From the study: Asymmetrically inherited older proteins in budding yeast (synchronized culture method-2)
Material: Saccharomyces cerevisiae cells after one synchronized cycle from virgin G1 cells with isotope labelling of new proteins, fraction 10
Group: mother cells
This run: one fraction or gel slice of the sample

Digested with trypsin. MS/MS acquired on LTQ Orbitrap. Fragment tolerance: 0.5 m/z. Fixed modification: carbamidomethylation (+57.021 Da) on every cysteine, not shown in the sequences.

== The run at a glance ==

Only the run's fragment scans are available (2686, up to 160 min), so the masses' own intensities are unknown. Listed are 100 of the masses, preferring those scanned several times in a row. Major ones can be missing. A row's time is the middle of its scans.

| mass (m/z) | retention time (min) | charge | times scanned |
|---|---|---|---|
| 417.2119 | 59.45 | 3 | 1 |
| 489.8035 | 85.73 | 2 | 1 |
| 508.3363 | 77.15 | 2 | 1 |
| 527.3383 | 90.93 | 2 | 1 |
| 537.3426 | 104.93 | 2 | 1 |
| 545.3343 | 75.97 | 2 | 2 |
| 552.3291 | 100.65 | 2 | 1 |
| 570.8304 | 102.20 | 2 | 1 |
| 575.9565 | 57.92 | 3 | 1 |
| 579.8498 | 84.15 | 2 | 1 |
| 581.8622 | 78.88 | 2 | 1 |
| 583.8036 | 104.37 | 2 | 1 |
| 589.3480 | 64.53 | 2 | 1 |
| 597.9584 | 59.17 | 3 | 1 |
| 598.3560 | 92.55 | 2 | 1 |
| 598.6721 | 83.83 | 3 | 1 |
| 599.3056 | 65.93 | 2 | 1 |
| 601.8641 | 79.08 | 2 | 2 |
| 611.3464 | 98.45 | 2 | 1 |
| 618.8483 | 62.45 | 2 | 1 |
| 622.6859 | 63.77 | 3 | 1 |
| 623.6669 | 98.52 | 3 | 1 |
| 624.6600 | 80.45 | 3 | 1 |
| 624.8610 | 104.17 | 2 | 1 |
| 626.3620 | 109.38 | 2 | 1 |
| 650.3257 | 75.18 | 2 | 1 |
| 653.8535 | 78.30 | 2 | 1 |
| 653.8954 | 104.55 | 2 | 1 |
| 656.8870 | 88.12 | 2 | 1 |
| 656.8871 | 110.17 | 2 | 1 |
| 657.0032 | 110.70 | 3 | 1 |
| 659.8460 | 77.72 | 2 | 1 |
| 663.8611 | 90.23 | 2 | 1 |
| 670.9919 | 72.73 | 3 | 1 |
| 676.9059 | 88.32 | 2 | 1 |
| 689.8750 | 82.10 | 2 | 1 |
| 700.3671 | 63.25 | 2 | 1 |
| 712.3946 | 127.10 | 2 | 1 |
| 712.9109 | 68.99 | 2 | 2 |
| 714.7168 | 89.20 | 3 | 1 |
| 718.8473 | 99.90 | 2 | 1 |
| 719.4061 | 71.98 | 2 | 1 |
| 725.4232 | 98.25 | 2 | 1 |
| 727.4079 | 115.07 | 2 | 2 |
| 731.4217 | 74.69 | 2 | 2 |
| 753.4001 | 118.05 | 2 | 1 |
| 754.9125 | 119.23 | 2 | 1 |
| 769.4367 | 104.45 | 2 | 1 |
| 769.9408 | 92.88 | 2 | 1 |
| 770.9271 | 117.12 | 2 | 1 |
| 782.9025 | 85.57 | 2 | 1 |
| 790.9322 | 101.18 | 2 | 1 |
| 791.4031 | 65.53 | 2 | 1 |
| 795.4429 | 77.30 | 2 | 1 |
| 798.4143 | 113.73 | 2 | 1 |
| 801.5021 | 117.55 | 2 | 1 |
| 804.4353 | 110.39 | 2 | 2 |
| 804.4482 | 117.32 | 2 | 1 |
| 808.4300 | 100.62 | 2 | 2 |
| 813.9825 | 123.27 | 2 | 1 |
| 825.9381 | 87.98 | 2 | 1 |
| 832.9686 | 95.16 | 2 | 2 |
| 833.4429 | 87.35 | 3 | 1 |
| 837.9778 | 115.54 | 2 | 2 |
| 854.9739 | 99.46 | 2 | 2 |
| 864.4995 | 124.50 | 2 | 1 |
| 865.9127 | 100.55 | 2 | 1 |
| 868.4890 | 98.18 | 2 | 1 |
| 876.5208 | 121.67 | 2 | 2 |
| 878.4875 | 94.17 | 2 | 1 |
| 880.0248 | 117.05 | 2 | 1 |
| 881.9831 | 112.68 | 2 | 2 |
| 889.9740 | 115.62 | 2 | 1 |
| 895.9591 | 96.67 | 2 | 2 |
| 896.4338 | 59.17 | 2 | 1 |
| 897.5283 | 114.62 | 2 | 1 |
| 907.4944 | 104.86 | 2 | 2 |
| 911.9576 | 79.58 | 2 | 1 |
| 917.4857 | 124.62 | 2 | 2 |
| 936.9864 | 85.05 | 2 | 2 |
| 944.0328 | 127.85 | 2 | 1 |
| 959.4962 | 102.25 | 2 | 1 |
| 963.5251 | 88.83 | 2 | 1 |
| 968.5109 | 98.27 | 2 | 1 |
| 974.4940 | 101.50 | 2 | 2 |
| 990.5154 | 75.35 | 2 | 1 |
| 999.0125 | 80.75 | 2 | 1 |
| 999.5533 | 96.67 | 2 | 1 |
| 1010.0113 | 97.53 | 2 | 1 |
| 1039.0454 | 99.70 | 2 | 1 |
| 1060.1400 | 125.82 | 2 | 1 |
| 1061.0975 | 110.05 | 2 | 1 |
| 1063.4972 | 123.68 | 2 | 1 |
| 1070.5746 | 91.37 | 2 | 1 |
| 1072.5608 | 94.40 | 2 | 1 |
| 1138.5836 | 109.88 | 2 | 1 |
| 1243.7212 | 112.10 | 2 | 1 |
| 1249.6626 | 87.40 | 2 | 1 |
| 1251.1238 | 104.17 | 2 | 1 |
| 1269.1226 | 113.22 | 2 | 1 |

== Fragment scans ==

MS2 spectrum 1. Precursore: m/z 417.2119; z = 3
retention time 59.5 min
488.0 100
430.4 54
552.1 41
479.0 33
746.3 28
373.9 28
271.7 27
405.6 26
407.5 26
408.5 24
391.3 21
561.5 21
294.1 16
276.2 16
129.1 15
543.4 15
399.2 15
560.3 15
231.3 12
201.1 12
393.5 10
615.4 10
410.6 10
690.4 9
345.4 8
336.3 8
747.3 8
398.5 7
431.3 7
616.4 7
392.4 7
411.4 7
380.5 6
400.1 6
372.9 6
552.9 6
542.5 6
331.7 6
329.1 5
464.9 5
Sequences that fit:
- FKDLGEEHFK (0.99)
Identified fragments:
ion	m/z
y1-H2O+	129.1
b2+	276.2
y2+	294.1
y5-H2O++	336.3
y5++	345.4
y6++	373.9
b3+	391.3
b3+ 13C	392.4
y7++	430.4
b8++	479.0
y8++	488.0
y9++	552.1
y4+	560.3
b5+	561.5
b6+	690.4
y6+	746.3
y6+ 13C	747.3

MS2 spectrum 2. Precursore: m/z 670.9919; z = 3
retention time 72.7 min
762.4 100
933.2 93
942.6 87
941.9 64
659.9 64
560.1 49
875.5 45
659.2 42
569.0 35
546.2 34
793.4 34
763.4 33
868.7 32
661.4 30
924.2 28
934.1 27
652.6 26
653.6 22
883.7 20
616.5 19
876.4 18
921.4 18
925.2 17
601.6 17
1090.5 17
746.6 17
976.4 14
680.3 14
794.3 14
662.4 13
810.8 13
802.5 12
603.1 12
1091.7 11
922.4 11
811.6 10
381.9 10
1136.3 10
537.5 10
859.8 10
Sequences that fit:
- KFDECIQNTITDHYVK (0.99)
Identified fragments:
ion	m/z
y6++	381.9
y4+	546.2
b9++	569.0
y5+	661.4
y5+ 13C	662.4
b5+	680.3
y12++	746.6
y6+	762.4
y6+ 13C	763.4
b6+	793.4
b6+ 13C	794.3
y13++	810.8
y14++	868.7
y7+	875.5
y7+ 13C	876.4
b14++	883.7
b7+	921.4
b7+ 13C	922.4
b15-H2O++	924.2
b15++	933.2
y15++	941.9
y8+	976.4
y9+	1090.5
y9+ 13C	1091.7
b9+	1136.3

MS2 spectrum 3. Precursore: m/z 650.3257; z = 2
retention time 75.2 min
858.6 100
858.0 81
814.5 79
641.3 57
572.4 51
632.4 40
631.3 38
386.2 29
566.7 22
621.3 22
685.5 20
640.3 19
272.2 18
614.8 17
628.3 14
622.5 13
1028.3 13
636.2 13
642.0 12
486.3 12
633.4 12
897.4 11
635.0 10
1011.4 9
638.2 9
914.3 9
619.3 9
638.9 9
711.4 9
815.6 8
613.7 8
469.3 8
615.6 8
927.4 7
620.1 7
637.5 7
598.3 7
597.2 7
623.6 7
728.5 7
Sequences that fit:
- SNGNIEIWNPR (0.99)
Identified fragments:
ion	m/z
y2+	272.2
y3+	386.2
b5-NH3+	469.3
b5+	486.3
y4+	572.4
b6-H2O+	597.2
b6-NH3+	598.3
p-H2O++	641.3
y5+	685.5
b7-NH3+	711.4
b7+	728.5
y6+	814.5
y6+ 13C	815.6
b8-NH3+	897.4
b8+	914.3
y7+	927.4
b9-NH3+	1011.4
b9+	1028.3

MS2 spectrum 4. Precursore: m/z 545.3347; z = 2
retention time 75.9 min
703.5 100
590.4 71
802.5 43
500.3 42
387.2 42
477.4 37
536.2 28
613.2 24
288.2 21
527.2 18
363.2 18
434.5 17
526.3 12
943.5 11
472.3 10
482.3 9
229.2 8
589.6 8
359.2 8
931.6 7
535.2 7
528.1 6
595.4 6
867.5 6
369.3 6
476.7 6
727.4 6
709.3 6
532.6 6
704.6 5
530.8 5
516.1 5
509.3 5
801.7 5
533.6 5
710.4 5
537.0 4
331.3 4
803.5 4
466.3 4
Sequences that fit:
- TGEVIINPLK[+6.0201] (0.99)
Identified fragments:
ion	m/z
b3+	288.2
a4+	359.2
y3+	363.2
b4-H2O+	369.3
b4+	387.2
y8++	466.3
a5+	472.3
y4+	477.4
b5-H2O+	482.3
b5+	500.3
p-H2O++	536.2
y5+	590.4
b6-H2O+	595.4
b6+	613.2
y6+	703.5
y6+ 13C	704.6
b7-H2O+	709.3
b7+	727.4
y7+	802.5
y7+ 13C	803.5
y8+	931.6

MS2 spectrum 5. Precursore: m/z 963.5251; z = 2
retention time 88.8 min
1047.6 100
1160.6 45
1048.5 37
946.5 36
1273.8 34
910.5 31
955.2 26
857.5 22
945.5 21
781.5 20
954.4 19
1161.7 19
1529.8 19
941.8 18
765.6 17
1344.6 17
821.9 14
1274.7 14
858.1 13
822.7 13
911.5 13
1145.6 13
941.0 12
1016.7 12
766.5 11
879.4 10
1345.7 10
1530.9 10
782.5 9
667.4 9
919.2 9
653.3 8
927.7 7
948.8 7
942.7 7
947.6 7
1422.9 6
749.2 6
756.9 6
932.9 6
Sequences that fit:
- VLAIGQALIHENYTVER (0.99)
Identified fragments:
ion	m/z
b7+	653.3
y5+	667.4
y13++	765.6
b8+	766.5
y6+	781.5
y6+ 13C	782.5
y14++	821.9
y15++	857.5
y7+	910.5
y7+ 13C	911.5
p-H2O++	954.4
b10+	1016.7
y8+	1047.6
y8+ 13C	1048.5
b11+	1145.6
y9+	1160.6
y9+ 13C	1161.7
y10+	1273.8
y10+ 13C	1274.7
y11+	1344.6
y11+ 13C	1345.7
b13+	1422.9
y13+	1529.8
y13+ 13C	1530.9

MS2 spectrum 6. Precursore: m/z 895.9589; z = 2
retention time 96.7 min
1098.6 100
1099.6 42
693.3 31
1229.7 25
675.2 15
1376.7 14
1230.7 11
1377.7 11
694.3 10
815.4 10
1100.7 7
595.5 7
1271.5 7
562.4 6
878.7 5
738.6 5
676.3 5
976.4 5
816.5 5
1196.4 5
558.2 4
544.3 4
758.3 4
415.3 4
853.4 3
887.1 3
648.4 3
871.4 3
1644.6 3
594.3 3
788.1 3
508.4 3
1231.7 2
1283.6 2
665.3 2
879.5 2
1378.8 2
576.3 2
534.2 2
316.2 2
Sequences that fit:
- TDVVFMPVSGYSGANLK[+6.0201] (0.99)
Identified fragments:
ion	m/z
b3+	316.2
b4+	415.3
y5+	508.4
b5-H2O+	544.3
b5+	562.4
y6+	595.5
a6+	665.3
b6-H2O+	675.2
b6+	693.3
b6+ 13C	694.3
y14++	738.6
y15++	788.1
y8+	815.4
y8+ 13C	816.5
b8-H2O+	871.4
p-H2O++	887.1
b9+	976.4
y11+	1098.6
y11+ 13C	1099.6
y12+	1229.7
y12+ 13C	1230.7
b12+	1283.6
y13+	1376.7
y13+ 13C	1377.7

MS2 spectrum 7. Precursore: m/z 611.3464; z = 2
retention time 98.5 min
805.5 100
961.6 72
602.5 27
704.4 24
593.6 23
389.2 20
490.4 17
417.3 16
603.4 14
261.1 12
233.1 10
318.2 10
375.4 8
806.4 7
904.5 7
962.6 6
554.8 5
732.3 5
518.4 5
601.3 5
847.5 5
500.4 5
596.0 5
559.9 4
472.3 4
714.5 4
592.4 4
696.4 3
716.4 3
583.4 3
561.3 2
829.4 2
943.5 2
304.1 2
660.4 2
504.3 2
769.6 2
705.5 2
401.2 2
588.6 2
Sequences that fit:
- LFGVTTLDSIR (0.99)
Identified fragments:
ion	m/z
a2+	233.1
b2+	261.1
b3+	318.2
y3+	375.4
a4+	389.2
b4+	417.3
y4+	490.4
b5-H2O+	500.4
b5+	518.4
y10++	554.8
b6-H2O+	601.3
p-H2O++	602.5
y5+	603.4
y6+	704.4
y6+ 13C	705.5
b7-H2O+	714.5
y7+	805.5
y7+ 13C	806.4
b8-H2O+	829.4
b8+	847.5
y8+	904.5
y9+	961.6
y9+ 13C	962.6

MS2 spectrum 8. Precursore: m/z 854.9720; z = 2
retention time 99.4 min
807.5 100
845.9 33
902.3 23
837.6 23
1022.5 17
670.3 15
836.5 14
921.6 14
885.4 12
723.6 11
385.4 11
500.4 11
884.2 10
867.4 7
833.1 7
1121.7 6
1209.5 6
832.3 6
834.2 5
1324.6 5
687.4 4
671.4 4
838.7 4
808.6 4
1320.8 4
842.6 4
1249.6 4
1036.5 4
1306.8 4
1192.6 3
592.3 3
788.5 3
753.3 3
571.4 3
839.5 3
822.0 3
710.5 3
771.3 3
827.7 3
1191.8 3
Sequences that fit:
- QLFAQVTNPPIDPIR (0.99)
Identified fragments:
ion	m/z
y3+	385.4
y4+	500.4
b5-NH3+	571.4
b6-NH3+	670.3
b6-NH3+ 13C	671.4
b6+	687.4
y6+	710.5
b7-NH3+	771.3
b7+	788.5
y7+	807.5
y7+ 13C	808.6
p-H2O++	845.9
b8-NH3+	885.4
b8+	902.3
y8+	921.6
y9+	1022.5
y10+	1121.7
b11-H2O+	1191.8
b11-NH3+	1192.6
y11+	1249.6
b12-H2O+	1306.8
y12+	1320.8
b12+	1324.6

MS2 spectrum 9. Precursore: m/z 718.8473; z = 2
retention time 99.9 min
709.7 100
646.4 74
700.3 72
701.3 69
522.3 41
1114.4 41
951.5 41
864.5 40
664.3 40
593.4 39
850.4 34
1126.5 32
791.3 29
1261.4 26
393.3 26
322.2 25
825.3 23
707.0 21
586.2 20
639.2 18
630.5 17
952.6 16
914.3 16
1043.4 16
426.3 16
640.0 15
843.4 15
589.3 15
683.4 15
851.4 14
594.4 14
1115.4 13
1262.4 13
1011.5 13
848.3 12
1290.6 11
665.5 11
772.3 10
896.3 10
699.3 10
Sequences that fit:
- FYDFFAGSQNLK (0.99)
Identified fragments:
ion	m/z
b3+	426.3
y5+	589.3
y6+	646.4
y7-H2O+	699.3
p-H2O++	709.7
b6+	791.3
b7+	848.3
y8+	864.5
y9+	1011.5
y10+	1126.5
b11+	1290.6

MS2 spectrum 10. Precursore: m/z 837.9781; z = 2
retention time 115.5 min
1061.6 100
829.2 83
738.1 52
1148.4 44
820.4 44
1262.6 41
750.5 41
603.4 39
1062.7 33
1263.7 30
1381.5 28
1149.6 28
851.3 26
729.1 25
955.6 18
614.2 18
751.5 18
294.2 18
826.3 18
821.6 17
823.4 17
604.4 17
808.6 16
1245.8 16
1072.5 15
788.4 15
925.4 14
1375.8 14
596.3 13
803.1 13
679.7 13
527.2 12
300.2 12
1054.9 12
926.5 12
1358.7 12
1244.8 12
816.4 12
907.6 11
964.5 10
Sequences that fit:
- TVVINSPDVFPVIFK (0.99)
Identified fragments:
ion	m/z
y2+	294.2
b3+	300.2
b5+	527.2
b6-H2O+	596.3
y5+	603.4
y5+ 13C	604.4
b6+	614.2
y13++	738.1
y6+	750.5
y6+ 13C	751.5
b8+	826.3
p-H2O++	829.2
b9+	925.4
y8+	964.5
y9+	1061.6
y9+ 13C	1062.7
b10+	1072.5
y10+	1148.4
y10+ 13C	1149.6
y11+	1262.6
y11+ 13C	1263.7
y12-NH3+	1358.7
y12+	1375.8
b13+	1381.5

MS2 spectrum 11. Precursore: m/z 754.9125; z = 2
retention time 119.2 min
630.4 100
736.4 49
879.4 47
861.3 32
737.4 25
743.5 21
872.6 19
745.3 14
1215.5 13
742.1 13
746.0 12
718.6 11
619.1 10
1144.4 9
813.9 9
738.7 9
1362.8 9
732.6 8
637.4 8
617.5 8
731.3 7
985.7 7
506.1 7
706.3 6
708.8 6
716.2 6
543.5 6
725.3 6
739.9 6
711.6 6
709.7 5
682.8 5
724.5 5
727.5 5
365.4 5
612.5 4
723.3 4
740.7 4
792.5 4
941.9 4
Sequences that fit:
- SFAAFLELPPAAFK (0.99)
Identified fragments:
ion	m/z
y3+	365.4
y6-H2O+	612.5
y6+	630.4
b6+	637.4
y13++	711.6
y7+	743.5
p-H2O++	746.0
y8+	872.6
b8+	879.4
y9+	985.7
b12+	1215.5
b13+	1362.8

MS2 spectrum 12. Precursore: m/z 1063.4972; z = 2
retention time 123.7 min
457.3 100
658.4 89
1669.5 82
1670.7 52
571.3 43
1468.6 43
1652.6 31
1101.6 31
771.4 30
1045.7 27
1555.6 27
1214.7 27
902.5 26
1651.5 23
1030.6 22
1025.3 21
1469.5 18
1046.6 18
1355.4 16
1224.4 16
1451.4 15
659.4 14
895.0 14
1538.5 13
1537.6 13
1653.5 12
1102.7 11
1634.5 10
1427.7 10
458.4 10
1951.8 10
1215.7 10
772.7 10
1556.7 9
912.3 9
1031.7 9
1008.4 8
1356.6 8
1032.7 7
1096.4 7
Sequences that fit:
- YSDAMMNVLAQMISNPNAR (0.99)
Identified fragments:
ion	m/z
y4+	457.3
y4+ 13C	458.4
y5+	571.3
y6+	658.4
y6+ 13C	659.4
y7+	771.4
y8+	902.5
b8+	912.3
b9-NH3+	1008.4
b9+	1025.3
y9+	1030.6
y9+ 13C	1031.7
b10+	1096.4
y10+	1101.6
y10+ 13C	1102.7
y11+	1214.7
y11+ 13C	1215.7
b11+	1224.4
b12+	1355.4
b12+ 13C	1356.6
y13+	1427.7
b13+	1468.6
b13+ 13C	1469.5
b14-H2O+	1537.6
b14-H2O+ 13C	1538.5
b14+	1555.6
b14+ 13C	1556.7
b15+	1669.5
b15+ 13C	1670.7
b18+	1951.8

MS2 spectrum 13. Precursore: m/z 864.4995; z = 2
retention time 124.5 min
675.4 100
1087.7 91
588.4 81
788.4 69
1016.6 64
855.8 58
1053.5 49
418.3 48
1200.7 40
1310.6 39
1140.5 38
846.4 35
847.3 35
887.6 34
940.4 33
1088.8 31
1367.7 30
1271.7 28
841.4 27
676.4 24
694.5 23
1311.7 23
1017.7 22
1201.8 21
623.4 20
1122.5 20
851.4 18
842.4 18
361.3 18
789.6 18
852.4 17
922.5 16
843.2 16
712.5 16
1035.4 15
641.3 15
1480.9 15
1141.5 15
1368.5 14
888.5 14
Sequences that fit:
- LGSAQALAEVISGLGLTK (0.99)
Identified fragments:
ion	m/z
y3+	361.3
y4+	418.3
y6+	588.4
b7-H2O+	623.4
b7+	641.3
y7+	675.4
y7+ 13C	676.4
b8-H2O+	694.5
b8+	712.5
y8+	788.4
y8+ 13C	789.6
b9+	841.4
b9+ 13C	842.4
p-H2O++	855.8
y9+	887.6
y9+ 13C	888.5
b10-H2O+	922.5
b10+	940.4
y10+	1016.6
y10+ 13C	1017.7
b11+	1053.5
y11+	1087.7
y11+ 13C	1088.8
b12+	1140.5
b12+ 13C	1141.5
y12+	1200.7
y12+ 13C	1201.8
y13+	1271.7
b14+	1310.6
b14+ 13C	1311.7
b15+	1367.7
b15+ 13C	1368.5
b16+	1480.9

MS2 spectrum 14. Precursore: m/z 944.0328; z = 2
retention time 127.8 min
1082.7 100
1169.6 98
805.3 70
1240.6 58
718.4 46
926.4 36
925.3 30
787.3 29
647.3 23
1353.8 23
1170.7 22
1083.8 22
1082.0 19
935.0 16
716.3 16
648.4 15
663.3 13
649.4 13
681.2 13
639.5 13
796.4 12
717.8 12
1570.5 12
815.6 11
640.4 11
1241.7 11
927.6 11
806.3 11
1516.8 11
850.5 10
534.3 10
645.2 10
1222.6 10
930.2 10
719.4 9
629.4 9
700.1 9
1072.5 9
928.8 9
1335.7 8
Sequences that fit:
- DALAYLASPAVVAASAVLGK (0.90)
Identified fragments:
ion	m/z
b5+	534.3
b6-H2O+	629.4
y7+	645.2
b6+	647.3
b7-H2O+	700.1
y8+	716.3
b7+	718.4
b7+ 13C	719.4
b8-H2O+	787.3
b8+	805.3
b8+ 13C	806.3
y9+	815.6
p-H2O++	935.0
b11+	1072.5
y12+	1082.7
y12+ 13C	1083.8
y13+	1169.6
y13+ 13C	1170.7
y14-H2O+	1222.6
y14+	1240.6
y14+ 13C	1241.7
y15-H2O+	1335.7
y15+	1353.8
y16+	1516.8

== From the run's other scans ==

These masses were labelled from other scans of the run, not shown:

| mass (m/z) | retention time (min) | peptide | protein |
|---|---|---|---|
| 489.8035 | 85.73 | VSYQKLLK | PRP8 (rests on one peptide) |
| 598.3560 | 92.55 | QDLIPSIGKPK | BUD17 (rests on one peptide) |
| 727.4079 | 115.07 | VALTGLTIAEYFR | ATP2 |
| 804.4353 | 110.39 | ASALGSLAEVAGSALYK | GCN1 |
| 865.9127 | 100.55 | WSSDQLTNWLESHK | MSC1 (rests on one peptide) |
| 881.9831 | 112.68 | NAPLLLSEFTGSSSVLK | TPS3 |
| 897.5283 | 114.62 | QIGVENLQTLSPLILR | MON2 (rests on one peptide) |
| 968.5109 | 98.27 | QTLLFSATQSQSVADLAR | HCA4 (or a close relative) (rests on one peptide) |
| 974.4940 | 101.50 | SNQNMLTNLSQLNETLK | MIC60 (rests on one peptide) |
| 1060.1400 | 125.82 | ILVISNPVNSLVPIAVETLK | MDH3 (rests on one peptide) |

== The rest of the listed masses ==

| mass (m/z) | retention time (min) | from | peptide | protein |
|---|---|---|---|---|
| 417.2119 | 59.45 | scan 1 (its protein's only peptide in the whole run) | FKDLGEEHFK | ALB of Bos taurus, a contaminant (rests on one peptide) |
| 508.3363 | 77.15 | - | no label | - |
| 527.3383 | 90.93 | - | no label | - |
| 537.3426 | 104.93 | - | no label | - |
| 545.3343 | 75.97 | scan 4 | TGEVIINPLK[+6.0201] | VAS1 |
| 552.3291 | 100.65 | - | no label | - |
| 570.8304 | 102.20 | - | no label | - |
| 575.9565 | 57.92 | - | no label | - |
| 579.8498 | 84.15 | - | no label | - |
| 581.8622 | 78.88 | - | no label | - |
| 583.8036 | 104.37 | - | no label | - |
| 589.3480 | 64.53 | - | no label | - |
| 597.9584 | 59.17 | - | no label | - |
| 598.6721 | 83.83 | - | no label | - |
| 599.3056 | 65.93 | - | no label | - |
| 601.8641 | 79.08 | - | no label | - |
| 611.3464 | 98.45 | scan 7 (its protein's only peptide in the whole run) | LFGVTTLDSIR | MDH1 (rests on one peptide) |
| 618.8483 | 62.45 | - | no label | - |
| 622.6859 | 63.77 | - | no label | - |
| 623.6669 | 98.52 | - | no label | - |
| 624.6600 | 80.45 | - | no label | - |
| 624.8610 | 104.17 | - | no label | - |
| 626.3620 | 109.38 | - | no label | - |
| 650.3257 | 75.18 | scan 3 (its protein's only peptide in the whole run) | SNGNIEIWNPR | UTP4 (rests on one peptide) |
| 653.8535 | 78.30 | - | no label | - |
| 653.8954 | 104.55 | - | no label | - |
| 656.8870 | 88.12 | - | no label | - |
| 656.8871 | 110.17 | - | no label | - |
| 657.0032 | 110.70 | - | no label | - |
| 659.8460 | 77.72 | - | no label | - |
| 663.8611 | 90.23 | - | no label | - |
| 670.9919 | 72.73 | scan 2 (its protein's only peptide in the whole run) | KFDECIQNTITDHYVK | GLR1 (rests on one peptide) |
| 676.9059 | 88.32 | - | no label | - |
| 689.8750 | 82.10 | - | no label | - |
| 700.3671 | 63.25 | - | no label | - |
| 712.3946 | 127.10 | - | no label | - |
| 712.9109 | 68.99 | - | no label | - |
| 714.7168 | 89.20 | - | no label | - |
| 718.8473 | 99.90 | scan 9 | FYDFFAGSQNLK | GUT2 |
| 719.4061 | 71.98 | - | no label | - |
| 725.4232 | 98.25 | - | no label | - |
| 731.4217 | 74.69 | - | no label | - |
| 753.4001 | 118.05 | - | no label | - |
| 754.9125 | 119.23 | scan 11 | SFAAFLELPPAAFK | CRM1 |
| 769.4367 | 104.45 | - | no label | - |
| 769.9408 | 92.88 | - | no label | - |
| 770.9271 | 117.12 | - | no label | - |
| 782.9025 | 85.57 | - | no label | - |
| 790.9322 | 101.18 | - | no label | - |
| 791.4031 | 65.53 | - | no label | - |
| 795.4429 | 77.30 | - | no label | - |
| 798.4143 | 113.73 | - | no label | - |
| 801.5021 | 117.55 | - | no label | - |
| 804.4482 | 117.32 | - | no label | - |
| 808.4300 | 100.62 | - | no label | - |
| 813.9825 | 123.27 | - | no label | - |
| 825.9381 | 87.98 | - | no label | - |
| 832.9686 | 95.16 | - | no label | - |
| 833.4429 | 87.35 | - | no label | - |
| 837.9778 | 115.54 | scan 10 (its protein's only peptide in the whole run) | TVVINSPDVFPVIFK | NUP133 (rests on one peptide) |
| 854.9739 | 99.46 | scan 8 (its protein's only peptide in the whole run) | QLFAQVTNPPIDPIR | GLT1 (rests on one peptide) |
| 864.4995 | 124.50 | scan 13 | LGSAQALAEVISGLGLTK | GCN1 |
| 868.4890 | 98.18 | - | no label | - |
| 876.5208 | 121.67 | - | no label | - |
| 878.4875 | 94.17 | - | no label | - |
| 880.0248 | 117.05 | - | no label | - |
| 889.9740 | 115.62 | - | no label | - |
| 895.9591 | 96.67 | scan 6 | TDVVFMPVSGYSGANLK[+6.0201] | SUP35 |
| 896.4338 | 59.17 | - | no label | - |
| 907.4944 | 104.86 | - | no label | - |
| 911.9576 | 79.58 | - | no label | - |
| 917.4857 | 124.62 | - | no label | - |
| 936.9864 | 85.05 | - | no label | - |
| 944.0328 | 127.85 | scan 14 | DALAYLASPAVVAASAVLGK | LYS4 |
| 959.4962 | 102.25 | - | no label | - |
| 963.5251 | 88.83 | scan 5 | VLAIGQALIHENYTVER | CPA2 |
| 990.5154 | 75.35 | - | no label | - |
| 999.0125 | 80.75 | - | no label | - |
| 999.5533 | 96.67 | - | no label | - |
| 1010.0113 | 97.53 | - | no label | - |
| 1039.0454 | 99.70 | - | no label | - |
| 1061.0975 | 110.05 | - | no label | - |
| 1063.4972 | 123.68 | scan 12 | YSDAMMNVLAQMISNPNAR | KAP95 |
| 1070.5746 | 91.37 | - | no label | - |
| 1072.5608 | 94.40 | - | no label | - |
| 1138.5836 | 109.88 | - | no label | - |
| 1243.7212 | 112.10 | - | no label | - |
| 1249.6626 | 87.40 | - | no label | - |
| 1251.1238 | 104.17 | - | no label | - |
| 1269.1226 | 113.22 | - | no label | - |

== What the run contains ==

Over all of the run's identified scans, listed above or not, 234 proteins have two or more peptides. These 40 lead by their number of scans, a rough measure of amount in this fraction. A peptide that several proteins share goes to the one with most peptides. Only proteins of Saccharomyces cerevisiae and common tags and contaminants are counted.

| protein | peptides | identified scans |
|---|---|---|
| Phosphoglycerate kinase (PGK1, P00560) | 3 | 27 |
| Pyruvate kinase 1 (CDC19, P00549) | 6 | 18 |
| Fructose-bisphosphate aldolase (FBA1, P14540) | 5 | 16 |
| Pyruvate decarboxylase isozyme 1 (PDC1, P06169) | 5 | 15 |
| Elongation factor 2 (EFT1, P32324) | 10 | 14 |
| Heat shock protein SSA1 (SSA1, P10591) | 8 | 14 |
| Elongation factor 1-alpha (TEF1, P02994) | 5 | 14 |
| Multifunctional protein URA2 (URA2, P07259) | 12 | 13 |
| ATP synthase subunit beta, mitochondrial (ATP2, P00830) | 8 | 13 |
| Fatty acid synthase subunit alpha (FAS2, P19097) | 10 | 12 |
| Importin subunit beta-4 (KAP123, P40069) | 10 | 10 |
| Heat shock protein 104 (HSP104, P31539) | 9 | 9 |
| Acetyl-CoA carboxylase (ACC1, Q00955) | 8 | 9 |
| Cystathionine beta-synthase (CYS4, P32582) | 6 | 9 |
| Ribosome-associated molecular chaperone SSB2 (SSB2, P40150) | 6 | 9 |
| Flavohemoprotein (YHB1, P39676) | 6 | 9 |
| Lysine--tRNA ligase, cytoplasmic (KRS1, P15180) | 7 | 8 |
| Import motor subunit, mitochondrial (SSC1, P0CS90) | 5 | 8 |
| Large ribosomal subunit protein uL22A (RPL17A, P05740) | 2 | 8 |
| 5-methyltetrahydropteroyltriglutamate--homocysteine methyltransferase (MET6, P05694) | 6 | 7 |
| eIF-2-alpha kinase activator GCN1 (GCN1, P33892) | 5 | 7 |
| ATP-dependent molecular chaperone HSC82 (HSC82, P15108) (or a close relative) | 4 | 7 |
| Enolase 2 (ENO2, P00925) | 3 | 7 |
| Small ribosomal subunit protein uS19 (RPS15, Q01855) | 2 | 7 |
| NAD-specific glutamate dehydrogenase (GDH2, P33327) | 6 | 6 |
| 3-isopropylmalate dehydratase (LEU1, P07264) | 5 | 6 |
| Non-selective voltage-gated ion channel 1 (POR1, P04840) | 5 | 6 |
| Ketol-acid reductoisomerase, mitochondrial (ILV5, P06168) | 5 | 6 |
| Glucose-6-phosphate isomerase (PGI1, P12709) | 5 | 6 |
| Protein SCP160 (SCP160, P06105) | 5 | 6 |
| Eukaryotic peptide chain release factor GTP-binding subunit (SUP35, P05453) | 4 | 6 |
| Heat shock protein homolog SSE1 (SSE1, P32589) | 4 | 6 |
| Magnesium-activated aldehyde dehydrogenase, cytosolic (ALD6, P54115) | 4 | 6 |
| Hexokinase-2 (HXK2, P04807) | 3 | 6 |
| Cell wall mannoprotein HSP150 (HSP150, P32478) | 5 | 5 |
| ATP-dependent 6-phosphofructokinase subunit beta (PFK2, P16862) | 5 | 5 |
| ATP-dependent 6-phosphofructokinase subunit alpha (PFK1, P16861) | 5 | 5 |
| Transketolase 1 (TKL1, P23254) | 5 | 5 |
| Dihydroxy-acid dehydratase, mitochondrial (ILV3, P39522) | 5 | 5 |
| Citrate synthase, mitochondrial (CIT1, P00890) | 5 | 5 |